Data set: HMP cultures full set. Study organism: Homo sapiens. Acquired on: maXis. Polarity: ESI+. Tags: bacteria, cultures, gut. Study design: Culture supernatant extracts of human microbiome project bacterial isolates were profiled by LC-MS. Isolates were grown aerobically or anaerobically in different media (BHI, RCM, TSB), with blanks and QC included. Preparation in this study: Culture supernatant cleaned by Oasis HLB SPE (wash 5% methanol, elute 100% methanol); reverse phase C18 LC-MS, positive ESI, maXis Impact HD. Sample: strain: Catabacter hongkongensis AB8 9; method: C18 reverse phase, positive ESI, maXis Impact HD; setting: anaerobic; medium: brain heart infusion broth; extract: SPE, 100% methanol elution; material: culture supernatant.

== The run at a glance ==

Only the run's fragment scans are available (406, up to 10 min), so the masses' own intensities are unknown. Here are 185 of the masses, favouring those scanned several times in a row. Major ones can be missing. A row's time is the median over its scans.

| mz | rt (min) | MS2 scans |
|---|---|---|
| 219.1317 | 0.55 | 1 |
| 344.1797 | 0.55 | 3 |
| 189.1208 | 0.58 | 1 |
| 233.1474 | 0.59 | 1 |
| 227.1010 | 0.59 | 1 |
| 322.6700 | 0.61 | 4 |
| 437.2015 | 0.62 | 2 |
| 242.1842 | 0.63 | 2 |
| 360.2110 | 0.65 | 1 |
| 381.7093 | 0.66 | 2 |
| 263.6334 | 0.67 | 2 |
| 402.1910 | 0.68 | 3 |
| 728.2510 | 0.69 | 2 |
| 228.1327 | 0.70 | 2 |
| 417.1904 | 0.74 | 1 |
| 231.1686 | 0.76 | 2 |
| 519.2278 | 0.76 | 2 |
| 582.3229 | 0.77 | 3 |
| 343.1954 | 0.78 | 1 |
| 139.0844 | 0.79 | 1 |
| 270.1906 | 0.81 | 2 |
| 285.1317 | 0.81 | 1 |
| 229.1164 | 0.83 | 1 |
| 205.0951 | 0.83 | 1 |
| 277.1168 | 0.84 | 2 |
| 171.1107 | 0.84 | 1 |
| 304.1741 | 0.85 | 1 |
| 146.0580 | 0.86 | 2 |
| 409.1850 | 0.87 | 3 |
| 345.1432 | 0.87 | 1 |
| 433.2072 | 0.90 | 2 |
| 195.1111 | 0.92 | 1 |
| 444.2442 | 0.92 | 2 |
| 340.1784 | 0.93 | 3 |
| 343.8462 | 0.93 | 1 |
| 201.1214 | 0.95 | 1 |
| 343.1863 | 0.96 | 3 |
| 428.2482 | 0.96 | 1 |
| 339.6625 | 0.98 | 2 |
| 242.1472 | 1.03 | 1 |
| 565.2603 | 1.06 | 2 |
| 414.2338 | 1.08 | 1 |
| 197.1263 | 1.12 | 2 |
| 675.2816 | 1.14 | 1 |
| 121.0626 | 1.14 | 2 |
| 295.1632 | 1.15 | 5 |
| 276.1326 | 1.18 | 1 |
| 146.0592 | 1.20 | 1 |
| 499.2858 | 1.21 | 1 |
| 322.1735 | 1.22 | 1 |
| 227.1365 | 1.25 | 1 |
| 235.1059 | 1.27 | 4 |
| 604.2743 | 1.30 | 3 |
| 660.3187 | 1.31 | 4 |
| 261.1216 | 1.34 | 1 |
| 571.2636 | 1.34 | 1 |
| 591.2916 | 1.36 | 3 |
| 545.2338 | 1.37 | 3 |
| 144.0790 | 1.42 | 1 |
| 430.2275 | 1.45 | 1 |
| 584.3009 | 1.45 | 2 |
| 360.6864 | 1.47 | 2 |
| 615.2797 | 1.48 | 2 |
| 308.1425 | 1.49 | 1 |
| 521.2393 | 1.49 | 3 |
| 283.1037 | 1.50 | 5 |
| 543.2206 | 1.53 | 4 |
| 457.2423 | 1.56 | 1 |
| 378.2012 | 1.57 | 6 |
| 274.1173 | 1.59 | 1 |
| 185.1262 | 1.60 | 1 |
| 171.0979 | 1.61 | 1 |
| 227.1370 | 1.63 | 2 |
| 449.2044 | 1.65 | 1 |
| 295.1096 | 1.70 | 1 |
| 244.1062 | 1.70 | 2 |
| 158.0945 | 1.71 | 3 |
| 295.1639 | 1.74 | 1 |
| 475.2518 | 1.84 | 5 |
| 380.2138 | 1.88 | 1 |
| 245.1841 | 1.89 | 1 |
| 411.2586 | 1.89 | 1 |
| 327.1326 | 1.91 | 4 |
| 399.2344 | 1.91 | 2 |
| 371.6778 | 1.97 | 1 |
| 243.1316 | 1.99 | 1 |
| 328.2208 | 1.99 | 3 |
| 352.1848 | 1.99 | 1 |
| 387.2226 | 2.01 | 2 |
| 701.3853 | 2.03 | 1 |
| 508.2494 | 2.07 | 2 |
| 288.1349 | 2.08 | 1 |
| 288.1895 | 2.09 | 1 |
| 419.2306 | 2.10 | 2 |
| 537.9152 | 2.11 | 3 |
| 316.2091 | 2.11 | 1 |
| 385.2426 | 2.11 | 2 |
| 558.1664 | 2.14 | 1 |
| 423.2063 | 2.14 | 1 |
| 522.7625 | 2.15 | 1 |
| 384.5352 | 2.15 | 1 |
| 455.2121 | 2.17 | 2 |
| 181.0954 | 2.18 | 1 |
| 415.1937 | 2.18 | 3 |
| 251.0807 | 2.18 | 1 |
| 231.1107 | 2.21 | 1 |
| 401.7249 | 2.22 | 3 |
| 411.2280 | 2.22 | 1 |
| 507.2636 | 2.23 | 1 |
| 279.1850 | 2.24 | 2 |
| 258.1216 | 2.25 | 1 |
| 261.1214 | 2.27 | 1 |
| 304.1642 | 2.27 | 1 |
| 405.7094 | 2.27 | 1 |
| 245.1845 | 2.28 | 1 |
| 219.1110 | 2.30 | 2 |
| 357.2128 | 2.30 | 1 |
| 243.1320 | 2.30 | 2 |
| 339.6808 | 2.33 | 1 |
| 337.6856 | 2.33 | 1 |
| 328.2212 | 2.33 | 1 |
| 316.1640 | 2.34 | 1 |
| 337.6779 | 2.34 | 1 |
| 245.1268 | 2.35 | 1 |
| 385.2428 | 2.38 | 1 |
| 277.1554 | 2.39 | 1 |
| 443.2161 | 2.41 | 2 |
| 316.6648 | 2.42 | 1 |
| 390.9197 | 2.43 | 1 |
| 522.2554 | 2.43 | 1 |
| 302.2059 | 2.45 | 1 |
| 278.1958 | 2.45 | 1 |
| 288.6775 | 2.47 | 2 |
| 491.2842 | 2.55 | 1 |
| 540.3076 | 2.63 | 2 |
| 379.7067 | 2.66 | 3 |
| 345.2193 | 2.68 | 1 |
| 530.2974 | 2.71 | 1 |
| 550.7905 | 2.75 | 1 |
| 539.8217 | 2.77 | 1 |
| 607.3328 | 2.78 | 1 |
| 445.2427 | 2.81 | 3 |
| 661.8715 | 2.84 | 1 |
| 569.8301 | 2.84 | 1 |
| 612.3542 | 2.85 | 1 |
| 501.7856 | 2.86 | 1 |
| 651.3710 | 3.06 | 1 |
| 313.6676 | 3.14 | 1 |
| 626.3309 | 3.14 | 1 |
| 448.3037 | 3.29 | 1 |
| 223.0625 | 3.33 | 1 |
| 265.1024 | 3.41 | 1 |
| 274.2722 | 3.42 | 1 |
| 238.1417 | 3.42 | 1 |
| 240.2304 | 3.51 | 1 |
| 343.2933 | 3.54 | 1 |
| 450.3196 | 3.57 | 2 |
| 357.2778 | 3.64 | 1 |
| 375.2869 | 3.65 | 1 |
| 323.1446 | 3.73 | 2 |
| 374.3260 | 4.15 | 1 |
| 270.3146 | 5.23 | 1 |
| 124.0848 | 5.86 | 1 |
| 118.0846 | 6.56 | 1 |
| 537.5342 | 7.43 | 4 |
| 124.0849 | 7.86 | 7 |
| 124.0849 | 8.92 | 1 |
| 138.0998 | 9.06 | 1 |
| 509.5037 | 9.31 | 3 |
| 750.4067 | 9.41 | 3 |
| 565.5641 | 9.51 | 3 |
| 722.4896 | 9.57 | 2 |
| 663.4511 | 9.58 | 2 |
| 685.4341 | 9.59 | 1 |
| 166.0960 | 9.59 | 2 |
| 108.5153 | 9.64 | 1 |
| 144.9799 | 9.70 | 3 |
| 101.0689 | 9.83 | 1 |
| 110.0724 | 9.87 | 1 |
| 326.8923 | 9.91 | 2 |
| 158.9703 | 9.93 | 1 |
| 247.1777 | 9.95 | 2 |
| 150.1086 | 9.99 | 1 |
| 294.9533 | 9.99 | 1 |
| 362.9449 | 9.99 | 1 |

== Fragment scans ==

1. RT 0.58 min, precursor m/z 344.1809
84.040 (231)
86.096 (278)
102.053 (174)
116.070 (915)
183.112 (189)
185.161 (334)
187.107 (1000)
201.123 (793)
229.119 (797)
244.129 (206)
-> Ion C15H26N3O6+, likely [M+H]+ of C15H25N3O6; structure open. Estimated probability 0.92.
Possible structures for C15H25N3O6 [M+H]+ (probability): Glu-Val-Pro, CC(C)C(NC(=O)C(N)CCC(=O)O)C(=O)N1CCCC1C(=O)O (36%); Val-Glu-Pro, CC(C)C(N)C(=O)NC(CCC(=O)O)C(=O)N1CCCC1C(=O)O (3%); something else (61%)
Annotated peaks: 86.096 = C5H12N+; 116.070 = C5H10NO2+; 183.112 = C9H15N2O2+; 187.107 = C8H15N2O3+; 201.123 = C9H17N2O3+; 229.119 = C13H15N3O+•; 244.129 = C10H18N3O4+

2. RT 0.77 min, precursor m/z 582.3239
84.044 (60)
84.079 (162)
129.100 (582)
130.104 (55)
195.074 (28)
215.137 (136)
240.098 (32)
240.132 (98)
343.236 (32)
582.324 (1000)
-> Ion C26H44N7O8+, likely [M+H]+ of C26H43N7O8; structure open. Estimated probability 0.94.
Annotated peaks: 84.044 = C4H6NO+; 343.236 = C21H31N2O2+; 582.324 = C26H44N7O8+ (precursor)

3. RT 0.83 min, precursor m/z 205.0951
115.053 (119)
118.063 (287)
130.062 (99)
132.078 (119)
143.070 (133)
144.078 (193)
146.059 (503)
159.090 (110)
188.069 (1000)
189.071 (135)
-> [M+H]+ of C11H12N2O2: Tryptophan, NC(Cc1c[nH]c2ccccc12)C(=O)O. Estimated probability 0.93.
Possible structures for C11H12N2O2 [M+H]+ (probability): Tryptophan, NC(Cc1c[nH]c2ccccc12)C(=O)O (93%); something else (7%)
Annotated peaks: 115.053 = C9H7+ (loss of C2H6N2O2); 146.059 = C9H8NO+ (loss of C2H5NO); 159.090 = C10H11N2+ tryptophan immonium; 188.069 = C11H10NO2+ (loss of NH3)

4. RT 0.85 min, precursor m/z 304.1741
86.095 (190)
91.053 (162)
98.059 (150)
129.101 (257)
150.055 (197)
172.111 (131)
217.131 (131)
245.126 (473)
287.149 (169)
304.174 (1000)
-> [M+H]+ of C15H21N5O2; a weak lead is N=C(N)NCCCC1NC(=O)C(Cc2ccccc2)NC1=O or something close to it. Estimated probability 0.52.
Annotated peaks: 86.095 = C5H12N+; 91.053 = C7H7+; 129.101 = C6H13N2O+; 150.055 = C8H8NO2+; 172.111 = C12H14N+; 217.131 = C11H15N5+•; 287.149 = C15H19N4O2+ (loss of NH3); 304.174 = C15H22N5O2+ (precursor)

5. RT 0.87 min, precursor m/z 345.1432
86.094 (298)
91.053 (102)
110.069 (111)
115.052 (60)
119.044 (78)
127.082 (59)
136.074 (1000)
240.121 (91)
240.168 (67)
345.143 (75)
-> [M+H]+ of C18H20N2O5; a weak lead is Tyr-Tyr, NC(Cc1ccc(O)cc1)C(=O)NC(Cc1ccc(O)cc1)C(=O)O or something close to it. Estimated probability 0.62.
Possible structures for C18H20N2O5 [M+H]+ (probability): Tyr-Tyr, NC(Cc1ccc(O)cc1)C(=O)NC(Cc1ccc(O)cc1)C(=O)O (43%); something else (57%)
Annotated peaks: 91.053 = C7H7+; 119.044 = C3H7N2O3+; 240.121 = C12H18NO4+; 345.143 = C18H21N2O5+ (precursor)

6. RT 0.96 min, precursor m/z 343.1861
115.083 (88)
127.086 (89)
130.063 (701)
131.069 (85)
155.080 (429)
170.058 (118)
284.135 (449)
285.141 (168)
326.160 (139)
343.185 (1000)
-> Ion C17H23N6O2+, likely [M+H]+ of C17H22N6O2; structure open. This scan alone may not settle the call. Estimated probability 0.88.
Possible structures for C17H22N6O2 [M+H]+ (probability): NC(N)=NCCCC1NC(=O)C(Cc2c[nH]c3ccccc23)NC1=O (45%); something else (55%)
Annotated peaks: 127.086 = C6H11N2O+; 155.080 = C5H9N5O+•; 170.058 = C9H6N4+•; 284.135 = C14H16N6O+•; 326.160 = C17H20N5O2+ (loss of NH3); 343.185 = C17H23N6O2+ (precursor)

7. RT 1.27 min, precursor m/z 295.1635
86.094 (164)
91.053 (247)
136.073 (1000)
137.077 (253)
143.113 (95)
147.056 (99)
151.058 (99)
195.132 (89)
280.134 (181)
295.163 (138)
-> [M+H]+ of C15H22N2O4; a weak lead is H-Tyr-Leu-OH, CC(C)CC(NC(=O)C(N)Cc1ccc(O)cc1)C(=O)O or something close to it. Estimated probability 0.58.
Annotated peaks: 91.053 = C7H7+; 147.056 = C8H7N2O+; 195.132 = C7H19N2O4+; 295.163 = C15H23N2O4+ (precursor)

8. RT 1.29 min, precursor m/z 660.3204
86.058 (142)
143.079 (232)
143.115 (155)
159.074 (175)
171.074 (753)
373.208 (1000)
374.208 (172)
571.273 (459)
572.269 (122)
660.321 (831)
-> Ion C27H46N7O12+, likely [M+H]+ of C27H45N7O12; structure open. Estimated probability 0.92.
Annotated peaks: 171.074 = C5H9N5O2+•; 572.269 = C23H38N7O10+ (loss of C4H8O2); 660.321 = C27H46N7O12+ (precursor)

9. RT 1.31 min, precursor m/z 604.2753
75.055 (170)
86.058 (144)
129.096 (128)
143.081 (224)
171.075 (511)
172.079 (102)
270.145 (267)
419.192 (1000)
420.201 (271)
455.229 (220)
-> Ion C24H42N7O9S+, likely [M+H]+ of C24H41N7O9S; structure open. Estimated probability 0.95. Likely class: Carboxylic acids and derivatives.
Possible structures for C24H41N7O9S [M+H]+ (probability): CSCCC(NC(=O)C(NC(=O)CNC(=O)C1CC(O)CN1C(=O)C(CCC(N)=O)NC(=O)CN)C(C)C)C(=O)O (in silico) (17%); something else (83%)
Annotated peaks: 75.055 = C2H7N2O+; 143.081 = C6H11N2O2+

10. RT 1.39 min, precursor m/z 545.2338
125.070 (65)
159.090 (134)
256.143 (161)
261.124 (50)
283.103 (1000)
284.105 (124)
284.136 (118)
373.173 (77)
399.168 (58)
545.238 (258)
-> Ion C25H33N6O8+, likely [M+H]+ of C25H32N6O8; structure open. Estimated probability 0.95.
Possible structures for C25H32N6O8 [M+H]+ (probability): NC(=O)CCC(NC(=O)C(CC(=O)O)NC(=O)C(Cc1c[nH]c2ccccc12)NC(=O)C1CCCN1)C(=O)O (in silico) (21%); something else (79%)
Annotated peaks: 125.070 = C6H9N2O+; 256.143 = C15H18N3O+; 261.124 = C14H17N2O3+; 283.103 = C11H15N4O5+; 284.136 = C11H18N5O4+; 545.238 = C25H33N6O8+ (precursor)

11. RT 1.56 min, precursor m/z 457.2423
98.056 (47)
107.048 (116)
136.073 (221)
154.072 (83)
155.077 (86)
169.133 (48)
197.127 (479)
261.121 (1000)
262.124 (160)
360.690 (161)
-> [M+H]+ of C24H32N4O5; a weak lead is Mabetailiamide, CC(C)C1NC(=O)C2CCCN2C(=O)C(Cc2ccc(O)cc2)NC(=O)C2CCCN2C1=O or something close to it. Estimated probability 0.57.
Annotated peaks: 154.072 = C4H12NO5+; 169.133 = C9H17N2O+; 197.127 = C10H17N2O2+; 261.121 = C14H17N2O3+

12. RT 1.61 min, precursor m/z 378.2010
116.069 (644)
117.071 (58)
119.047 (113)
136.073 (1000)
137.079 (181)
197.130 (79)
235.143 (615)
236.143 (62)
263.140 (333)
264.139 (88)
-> Ion C19H28N3O5+, likely [M+H]+ of C19H27N3O5; structure open. Estimated probability 0.95.
Possible structures for C19H27N3O5 [M+H]+ (probability): Tyr-Val-Pro, CC(C)C(NC(=O)C(N)Cc1ccc(O)cc1)C(=O)N1CCCC1C(=O)O (14%); Val-Tyr-Pro, CC(C)C(N)C(=O)NC(Cc1ccc(O)cc1)C(=O)N1CCCC1C(=O)O (7%); something else (79%)
Annotated peaks: 119.047 = C6H5N3+•; 235.143 = C13H19N2O2+; 236.143 = C17H18N+; 264.139 = C18H18NO+

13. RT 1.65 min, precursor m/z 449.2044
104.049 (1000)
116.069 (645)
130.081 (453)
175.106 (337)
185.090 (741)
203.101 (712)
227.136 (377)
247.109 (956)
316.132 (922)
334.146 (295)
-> [M+H]+ of C18H32N4O7S; a weak lead is CSCCC(NC(=O)C(NC(=O)C(N)C(C)O)C(C)O)C(=O)N1CCCC1C(=O)O or something close to it. Estimated probability 0.55. Likely class: Carboxylic acids and derivatives.
Annotated peaks: 104.049 = C7H6N+; 175.106 = C7H15N2O3+; 203.101 = C8H15N2O4+; 247.109 = C10H19N2O3S+; 316.132 = C13H22N3O4S+

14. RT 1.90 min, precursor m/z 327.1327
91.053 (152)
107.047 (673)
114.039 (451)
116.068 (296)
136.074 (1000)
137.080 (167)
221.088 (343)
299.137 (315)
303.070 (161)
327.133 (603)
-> Ion C18H19N2O4+, likely [M+H]+ of C18H18N2O4; structure open.

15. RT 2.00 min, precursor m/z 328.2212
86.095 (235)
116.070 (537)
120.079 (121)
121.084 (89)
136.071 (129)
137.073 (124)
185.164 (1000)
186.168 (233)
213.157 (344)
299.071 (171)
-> Ion C16H30N3O4+, likely [M+H]+ of C16H29N3O4; structure open. This scan alone may not settle the call. Estimated probability 0.92.
Possible structures for C16H29N3O4 [M+H]+ (probability): Leu-Val-Pro, CC(C)CC(N)C(=O)NC(C(=O)N1CCCC1C(=O)O)C(C)C (5%); Ile-Val-Pro, CCC(C)C(N)C(=O)NC(C(=O)N1CCCC1C(=O)O)C(C)C (5%); Val-Leu-Pro, CC(C)CC(NC(=O)C(N)C(C)C)C(=O)N1CCCC1C(=O)O (4%); Val-Ile-Pro, CCC(C)C(NC(=O)C(N)C(C)C)C(=O)N1CCCC1C(=O)O (4%); something else (82%)
Annotated peaks: 86.095 = C5H12N+; 116.070 = C5H10NO2+; 136.071 = C3H10N3O3+; 185.164 = C10H21N2O+

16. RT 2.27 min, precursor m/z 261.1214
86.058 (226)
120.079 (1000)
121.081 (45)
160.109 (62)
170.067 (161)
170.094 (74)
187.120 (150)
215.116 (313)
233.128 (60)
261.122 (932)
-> Likely cyclo(-L-Phe-D-6-Hyp), O=C1C(Cc2ccccc2)N=C(O)C2(O)CCCN12 or a close isomer (C14H16N2O3, [M+H]+). Estimated probability 0.73.
Annotated peaks: 170.067 = C7H10N2O3+•; 233.128 = C13H17N2O2+ (loss of CO); 261.122 = C14H17N2O3+ (precursor)

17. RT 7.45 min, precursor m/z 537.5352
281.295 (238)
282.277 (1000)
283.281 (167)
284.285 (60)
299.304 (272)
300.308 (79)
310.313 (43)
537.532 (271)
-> [M+H]+ of C34H68N2O2; a weak lead is N-[2-(hexadecanoylamino)ethyl]hexadecanamide, CCCCCCCCCCCCCCCC(=O)NCCNC(=O)CCCCCCCCCCCCCCC or something close to it. Estimated probability 0.67. Likely class: Fatty Acyls.
Annotated peaks: 281.295 = C18H37N2+; 282.277 = C18H36NO+; 299.304 = C18H39N2O+; 537.532 = C34H69N2O2+ (precursor)

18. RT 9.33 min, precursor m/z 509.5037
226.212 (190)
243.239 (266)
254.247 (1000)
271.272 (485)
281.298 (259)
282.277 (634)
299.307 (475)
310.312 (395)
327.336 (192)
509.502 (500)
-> Ion C32H65N2O2+, likely [M+H]+ of C32H64N2O2; structure open. Estimated probability 0.91.
Possible structures for C32H64N2O2 [M+H]+ (probability): N-[2-(tetradecanoylamino)ethyl]hexadecanamide, CCCCCCCCCCCCCCCC(=O)NCCNC(=O)CCCCCCCCCCCCC (50%); something else (50%)
Annotated peaks: 254.247 = C16H32NO+; 271.272 = C16H35N2O+; 282.277 = C18H36NO+; 299.307 = C18H39N2O+; 310.312 = C20H40NO+; 327.336 = C20H43N2O+; 509.502 = C32H65N2O2+ (precursor)

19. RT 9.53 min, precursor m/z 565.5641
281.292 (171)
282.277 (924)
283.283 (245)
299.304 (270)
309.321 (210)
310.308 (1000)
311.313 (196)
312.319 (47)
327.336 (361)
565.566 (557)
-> Likely N-[2-(hexadecanoylamino)ethyl]octadecanamide, CCCCCCCCCCCCCCCCCC(=O)NCCNC(=O)CCCCCCCCCCCCCCC or a close isomer (C36H72N2O2, [M+H]+). Estimated probability 0.73.
Annotated peaks: 282.277 = C18H36NO+; 299.304 = C18H39N2O+; 310.308 = C20H40NO+; 327.336 = C20H43N2O+; 565.566 = C36H73N2O2+ (precursor)

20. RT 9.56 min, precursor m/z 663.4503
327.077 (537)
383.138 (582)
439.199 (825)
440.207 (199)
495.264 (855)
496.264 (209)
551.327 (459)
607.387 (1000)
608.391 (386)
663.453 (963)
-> Neutral formula C42H63O4P ([M+H]+); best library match Tris(2,4-di-tert-butylphenyl)phosphate, SMILES CC(C)(C)c1ccc(OP(=O)(Oc2ccc(C(C)(C)C)cc2C(C)(C)C)Oc2ccc(C(C)(C)C)cc2C(C)(C)C)c(C(C)(C)C)c1.
Annotated peaks: 383.138 = C22H24O4P+; 439.199 = C26H32O4P+; 440.207 = C26H33O4P+•; 495.264 = C30H40O4P+; 551.327 = C34H48O4P+; 607.387 = C38H56O4P+ (loss of C4H8); 663.453 = C42H64O4P+ (precursor)

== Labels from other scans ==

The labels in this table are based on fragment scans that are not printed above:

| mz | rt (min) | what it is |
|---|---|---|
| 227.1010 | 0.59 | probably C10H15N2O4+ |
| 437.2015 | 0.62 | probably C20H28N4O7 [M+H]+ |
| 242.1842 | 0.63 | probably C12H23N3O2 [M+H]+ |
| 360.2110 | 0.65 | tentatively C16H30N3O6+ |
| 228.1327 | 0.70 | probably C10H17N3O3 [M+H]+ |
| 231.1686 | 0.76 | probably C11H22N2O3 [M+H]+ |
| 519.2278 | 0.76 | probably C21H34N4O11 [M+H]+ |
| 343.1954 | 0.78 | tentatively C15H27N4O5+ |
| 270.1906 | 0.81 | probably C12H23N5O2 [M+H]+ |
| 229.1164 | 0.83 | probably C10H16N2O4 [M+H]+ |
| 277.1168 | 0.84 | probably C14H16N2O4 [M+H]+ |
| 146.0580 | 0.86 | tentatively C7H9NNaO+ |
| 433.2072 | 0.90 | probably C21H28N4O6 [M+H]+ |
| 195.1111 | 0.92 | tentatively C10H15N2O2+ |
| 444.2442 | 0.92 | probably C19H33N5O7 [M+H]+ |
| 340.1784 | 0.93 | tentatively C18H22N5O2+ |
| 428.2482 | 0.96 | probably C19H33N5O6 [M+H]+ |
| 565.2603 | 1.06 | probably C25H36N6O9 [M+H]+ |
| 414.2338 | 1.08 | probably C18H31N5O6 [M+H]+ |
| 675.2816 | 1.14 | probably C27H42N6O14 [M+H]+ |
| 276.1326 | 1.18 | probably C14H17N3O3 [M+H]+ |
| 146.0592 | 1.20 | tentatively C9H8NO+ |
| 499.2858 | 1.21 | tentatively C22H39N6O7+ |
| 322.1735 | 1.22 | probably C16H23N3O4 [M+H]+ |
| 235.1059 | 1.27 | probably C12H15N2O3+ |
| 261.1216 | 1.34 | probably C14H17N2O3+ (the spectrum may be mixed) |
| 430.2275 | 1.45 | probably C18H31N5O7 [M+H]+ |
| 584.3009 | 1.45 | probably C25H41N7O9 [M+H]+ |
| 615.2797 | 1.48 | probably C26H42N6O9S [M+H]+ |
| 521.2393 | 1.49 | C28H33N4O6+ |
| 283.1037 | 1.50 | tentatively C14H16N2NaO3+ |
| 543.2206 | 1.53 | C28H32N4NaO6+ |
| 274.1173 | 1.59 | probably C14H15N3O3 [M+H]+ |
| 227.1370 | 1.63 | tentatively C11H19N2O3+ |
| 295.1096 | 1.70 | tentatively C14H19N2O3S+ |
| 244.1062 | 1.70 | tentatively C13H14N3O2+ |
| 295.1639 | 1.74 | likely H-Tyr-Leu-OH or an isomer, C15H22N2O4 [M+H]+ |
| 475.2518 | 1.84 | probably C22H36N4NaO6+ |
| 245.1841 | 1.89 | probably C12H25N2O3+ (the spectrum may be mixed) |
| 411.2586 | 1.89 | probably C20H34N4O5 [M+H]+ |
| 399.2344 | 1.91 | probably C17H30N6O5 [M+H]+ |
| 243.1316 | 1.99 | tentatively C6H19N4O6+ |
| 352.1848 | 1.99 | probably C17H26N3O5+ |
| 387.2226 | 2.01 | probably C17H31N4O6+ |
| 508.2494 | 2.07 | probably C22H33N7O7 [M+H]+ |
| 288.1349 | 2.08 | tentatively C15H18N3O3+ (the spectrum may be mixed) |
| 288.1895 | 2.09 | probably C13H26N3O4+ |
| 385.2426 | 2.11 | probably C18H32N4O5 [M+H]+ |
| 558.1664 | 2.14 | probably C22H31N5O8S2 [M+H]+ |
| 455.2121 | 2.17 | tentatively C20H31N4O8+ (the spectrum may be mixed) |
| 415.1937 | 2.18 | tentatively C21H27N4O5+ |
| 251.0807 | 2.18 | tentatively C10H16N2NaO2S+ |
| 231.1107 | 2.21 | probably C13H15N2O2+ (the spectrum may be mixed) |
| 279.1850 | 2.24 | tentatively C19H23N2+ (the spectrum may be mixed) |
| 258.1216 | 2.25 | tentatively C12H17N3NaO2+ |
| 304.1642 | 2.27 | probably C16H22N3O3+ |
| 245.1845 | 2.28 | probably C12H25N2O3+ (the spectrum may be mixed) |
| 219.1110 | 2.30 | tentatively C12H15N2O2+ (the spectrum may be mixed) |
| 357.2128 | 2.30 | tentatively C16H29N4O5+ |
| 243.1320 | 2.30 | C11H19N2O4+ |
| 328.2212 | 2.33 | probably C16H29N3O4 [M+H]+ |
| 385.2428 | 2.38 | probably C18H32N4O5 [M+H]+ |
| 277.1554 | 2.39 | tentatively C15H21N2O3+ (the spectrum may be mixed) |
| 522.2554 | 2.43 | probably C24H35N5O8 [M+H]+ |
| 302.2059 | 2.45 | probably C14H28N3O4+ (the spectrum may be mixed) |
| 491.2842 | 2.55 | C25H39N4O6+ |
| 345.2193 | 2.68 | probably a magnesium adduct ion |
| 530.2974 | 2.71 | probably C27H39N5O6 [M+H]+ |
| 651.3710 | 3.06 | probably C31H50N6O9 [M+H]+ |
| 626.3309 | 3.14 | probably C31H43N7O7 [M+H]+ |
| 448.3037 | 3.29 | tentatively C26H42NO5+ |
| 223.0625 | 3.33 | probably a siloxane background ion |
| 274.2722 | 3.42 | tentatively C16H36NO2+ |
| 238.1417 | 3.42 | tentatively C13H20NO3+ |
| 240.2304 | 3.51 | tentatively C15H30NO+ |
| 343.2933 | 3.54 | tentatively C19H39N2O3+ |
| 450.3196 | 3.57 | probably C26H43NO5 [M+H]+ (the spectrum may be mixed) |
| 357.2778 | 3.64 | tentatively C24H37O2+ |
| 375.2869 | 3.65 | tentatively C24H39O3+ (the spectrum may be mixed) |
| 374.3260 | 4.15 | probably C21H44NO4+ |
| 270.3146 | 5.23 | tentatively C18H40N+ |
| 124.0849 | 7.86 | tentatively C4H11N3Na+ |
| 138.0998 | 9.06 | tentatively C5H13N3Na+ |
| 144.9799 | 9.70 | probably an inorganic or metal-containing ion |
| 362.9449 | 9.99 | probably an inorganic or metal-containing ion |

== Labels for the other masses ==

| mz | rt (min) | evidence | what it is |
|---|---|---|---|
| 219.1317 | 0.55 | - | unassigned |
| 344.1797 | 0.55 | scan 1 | probably C15H25N3O6 [M+H]+ |
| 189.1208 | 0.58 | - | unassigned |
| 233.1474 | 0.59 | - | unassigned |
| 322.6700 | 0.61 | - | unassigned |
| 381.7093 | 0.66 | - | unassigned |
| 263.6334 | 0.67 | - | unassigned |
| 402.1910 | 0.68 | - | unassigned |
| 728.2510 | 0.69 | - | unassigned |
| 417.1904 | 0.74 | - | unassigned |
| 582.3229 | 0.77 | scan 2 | probably C26H43N7O8 [M+H]+ |
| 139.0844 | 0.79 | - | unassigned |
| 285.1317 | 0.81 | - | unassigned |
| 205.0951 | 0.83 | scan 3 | Tryptophan, C11H12N2O2 [M+H]+ |
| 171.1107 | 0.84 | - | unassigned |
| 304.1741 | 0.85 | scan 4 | tentatively N=C(N)NCCCC1NC(=O)C(Cc2ccccc2)NC1=O or an isomer, C15H21N5O2 [M+H]+ |
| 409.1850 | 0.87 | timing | probably [2M+H]+ of the molecule that gives 205.0951 (Tryptophan) |
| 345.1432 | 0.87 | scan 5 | tentatively Tyr-Tyr or an isomer, C18H20N2O5 [M+H]+ |
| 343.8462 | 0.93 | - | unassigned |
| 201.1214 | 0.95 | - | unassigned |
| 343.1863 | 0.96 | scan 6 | probably C17H22N6O2 [M+H]+ |
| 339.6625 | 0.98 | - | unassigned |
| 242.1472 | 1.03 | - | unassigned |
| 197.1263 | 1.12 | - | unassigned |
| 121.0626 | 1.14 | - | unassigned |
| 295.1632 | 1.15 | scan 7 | tentatively H-Tyr-Leu-OH or an isomer, C15H22N2O4 [M+H]+ |
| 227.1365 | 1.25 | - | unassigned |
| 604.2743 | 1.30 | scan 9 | probably C24H41N7O9S [M+H]+ |
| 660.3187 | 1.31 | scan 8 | probably C27H45N7O12 [M+H]+ |
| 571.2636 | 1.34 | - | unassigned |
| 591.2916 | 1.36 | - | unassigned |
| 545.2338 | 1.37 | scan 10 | probably C25H32N6O8 [M+H]+ |
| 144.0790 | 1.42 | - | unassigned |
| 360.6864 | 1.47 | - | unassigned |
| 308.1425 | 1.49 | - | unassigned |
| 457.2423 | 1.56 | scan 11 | tentatively Mabetailiamide or an isomer, C24H32N4O5 [M+H]+ |
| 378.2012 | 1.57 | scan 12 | probably C19H27N3O5 [M+H]+ |
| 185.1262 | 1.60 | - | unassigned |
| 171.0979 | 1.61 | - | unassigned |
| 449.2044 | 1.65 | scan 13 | tentatively CSCCC(NC(=O)C(NC(=O)C(N)C(C)O)C(C)O)C(=O)N1CCCC1C(=O)O or an isomer, C18H32N4O7S [M+H]+ |
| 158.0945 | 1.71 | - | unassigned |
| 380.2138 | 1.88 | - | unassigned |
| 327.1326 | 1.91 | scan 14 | probably C18H18N2O4 [M+H]+ |
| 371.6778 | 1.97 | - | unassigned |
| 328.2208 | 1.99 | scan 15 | probably C16H29N3O4 [M+H]+ |
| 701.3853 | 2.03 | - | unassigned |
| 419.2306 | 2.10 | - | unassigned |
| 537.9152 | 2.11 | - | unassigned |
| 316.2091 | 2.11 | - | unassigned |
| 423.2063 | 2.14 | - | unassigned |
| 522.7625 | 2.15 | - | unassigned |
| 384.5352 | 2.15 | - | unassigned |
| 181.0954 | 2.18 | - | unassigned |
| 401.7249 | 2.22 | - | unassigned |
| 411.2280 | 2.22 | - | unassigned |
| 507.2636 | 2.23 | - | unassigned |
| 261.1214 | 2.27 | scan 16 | likely cyclo(-L-Phe-D-6-Hyp) or an isomer, C14H16N2O3 [M+H]+ |
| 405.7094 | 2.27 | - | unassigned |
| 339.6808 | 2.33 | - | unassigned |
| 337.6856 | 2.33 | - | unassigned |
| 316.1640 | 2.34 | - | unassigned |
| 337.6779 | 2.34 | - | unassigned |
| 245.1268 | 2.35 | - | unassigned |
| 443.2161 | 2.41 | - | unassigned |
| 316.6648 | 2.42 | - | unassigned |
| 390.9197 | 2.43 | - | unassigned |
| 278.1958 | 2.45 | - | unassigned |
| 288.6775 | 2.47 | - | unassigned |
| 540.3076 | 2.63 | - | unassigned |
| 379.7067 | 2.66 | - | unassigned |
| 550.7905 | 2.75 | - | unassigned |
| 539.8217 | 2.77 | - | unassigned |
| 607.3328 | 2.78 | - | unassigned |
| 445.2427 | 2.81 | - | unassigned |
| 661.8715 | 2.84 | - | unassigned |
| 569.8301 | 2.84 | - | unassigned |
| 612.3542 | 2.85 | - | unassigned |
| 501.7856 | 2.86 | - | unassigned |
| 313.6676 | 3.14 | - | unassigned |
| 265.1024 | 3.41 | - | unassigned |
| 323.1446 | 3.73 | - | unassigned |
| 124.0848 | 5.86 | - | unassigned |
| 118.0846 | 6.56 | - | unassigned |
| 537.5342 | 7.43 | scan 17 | tentatively N-[2-(hexadecanoylamino)ethyl]hexadecanamide or an isomer, C34H68N2O2 [M+H]+, usually a lab contaminant |
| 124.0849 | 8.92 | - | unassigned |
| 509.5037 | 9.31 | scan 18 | probably C32H64N2O2 [M+H]+ |
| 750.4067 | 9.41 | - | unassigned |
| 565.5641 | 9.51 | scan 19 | likely N-[2-(hexadecanoylamino)ethyl]octadecanamide or an isomer, C36H72N2O2 [M+H]+, usually a lab contaminant |
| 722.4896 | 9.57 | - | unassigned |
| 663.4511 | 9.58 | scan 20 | putatively Tris(2,4-di-tert-butylphenyl)phosphate, C42H63O4P [M+H]+, usually a lab contaminant |
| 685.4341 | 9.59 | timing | probably [M+Na]+ of the molecule that gives 663.4511 (putatively Tris(2,4-di-tert-butylphenyl)phosphate), usually a lab contaminant |
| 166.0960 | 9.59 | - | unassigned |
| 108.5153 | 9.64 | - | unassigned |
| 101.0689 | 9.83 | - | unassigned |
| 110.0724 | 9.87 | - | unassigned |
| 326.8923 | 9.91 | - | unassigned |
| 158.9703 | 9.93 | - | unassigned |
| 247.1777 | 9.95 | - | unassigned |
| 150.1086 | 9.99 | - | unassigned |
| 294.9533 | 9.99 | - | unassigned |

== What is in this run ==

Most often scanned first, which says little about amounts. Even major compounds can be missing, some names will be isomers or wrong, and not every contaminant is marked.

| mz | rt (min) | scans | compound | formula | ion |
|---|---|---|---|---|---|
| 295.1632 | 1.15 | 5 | tentatively H-Tyr-Leu-OH or an isomer | C15H22N2O4 | [M+H]+ |
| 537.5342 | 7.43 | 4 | tentatively N-[2-(hexadecanoylamino)ethyl]hexadecanamide or an isomer, usually a lab contaminant | C34H68N2O2 | [M+H]+ |
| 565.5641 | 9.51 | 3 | likely N-[2-(hexadecanoylamino)ethyl]octadecanamide or an isomer, usually a lab contaminant | C36H72N2O2 | [M+H]+ |
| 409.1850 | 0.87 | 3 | Tryptophan | C11H12N2O2 | probably [2M+H]+ |
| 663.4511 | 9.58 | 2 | putatively Tris(2,4-di-tert-butylphenyl)phosphate, usually a lab contaminant | C42H63O4P | [M+H]+ |
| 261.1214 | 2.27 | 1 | likely cyclo(-L-Phe-D-6-Hyp) or an isomer | C14H16N2O3 | [M+H]+ |
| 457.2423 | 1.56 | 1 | tentatively Mabetailiamide or an isomer | C24H32N4O5 | [M+H]+ |
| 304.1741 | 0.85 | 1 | tentatively N=C(N)NCCCC1NC(=O)C(Cc2ccccc2)NC1=O or an isomer | C15H21N5O2 | [M+H]+ |
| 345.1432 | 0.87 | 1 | tentatively Tyr-Tyr or an isomer | C18H20N2O5 | [M+H]+ |
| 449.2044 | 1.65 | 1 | tentatively CSCCC(NC(=O)C(NC(=O)C(N)C(C)O)C(C)O)C(=O)N1CCCC1C(=O)O or an isomer | C18H32N4O7S | [M+H]+ |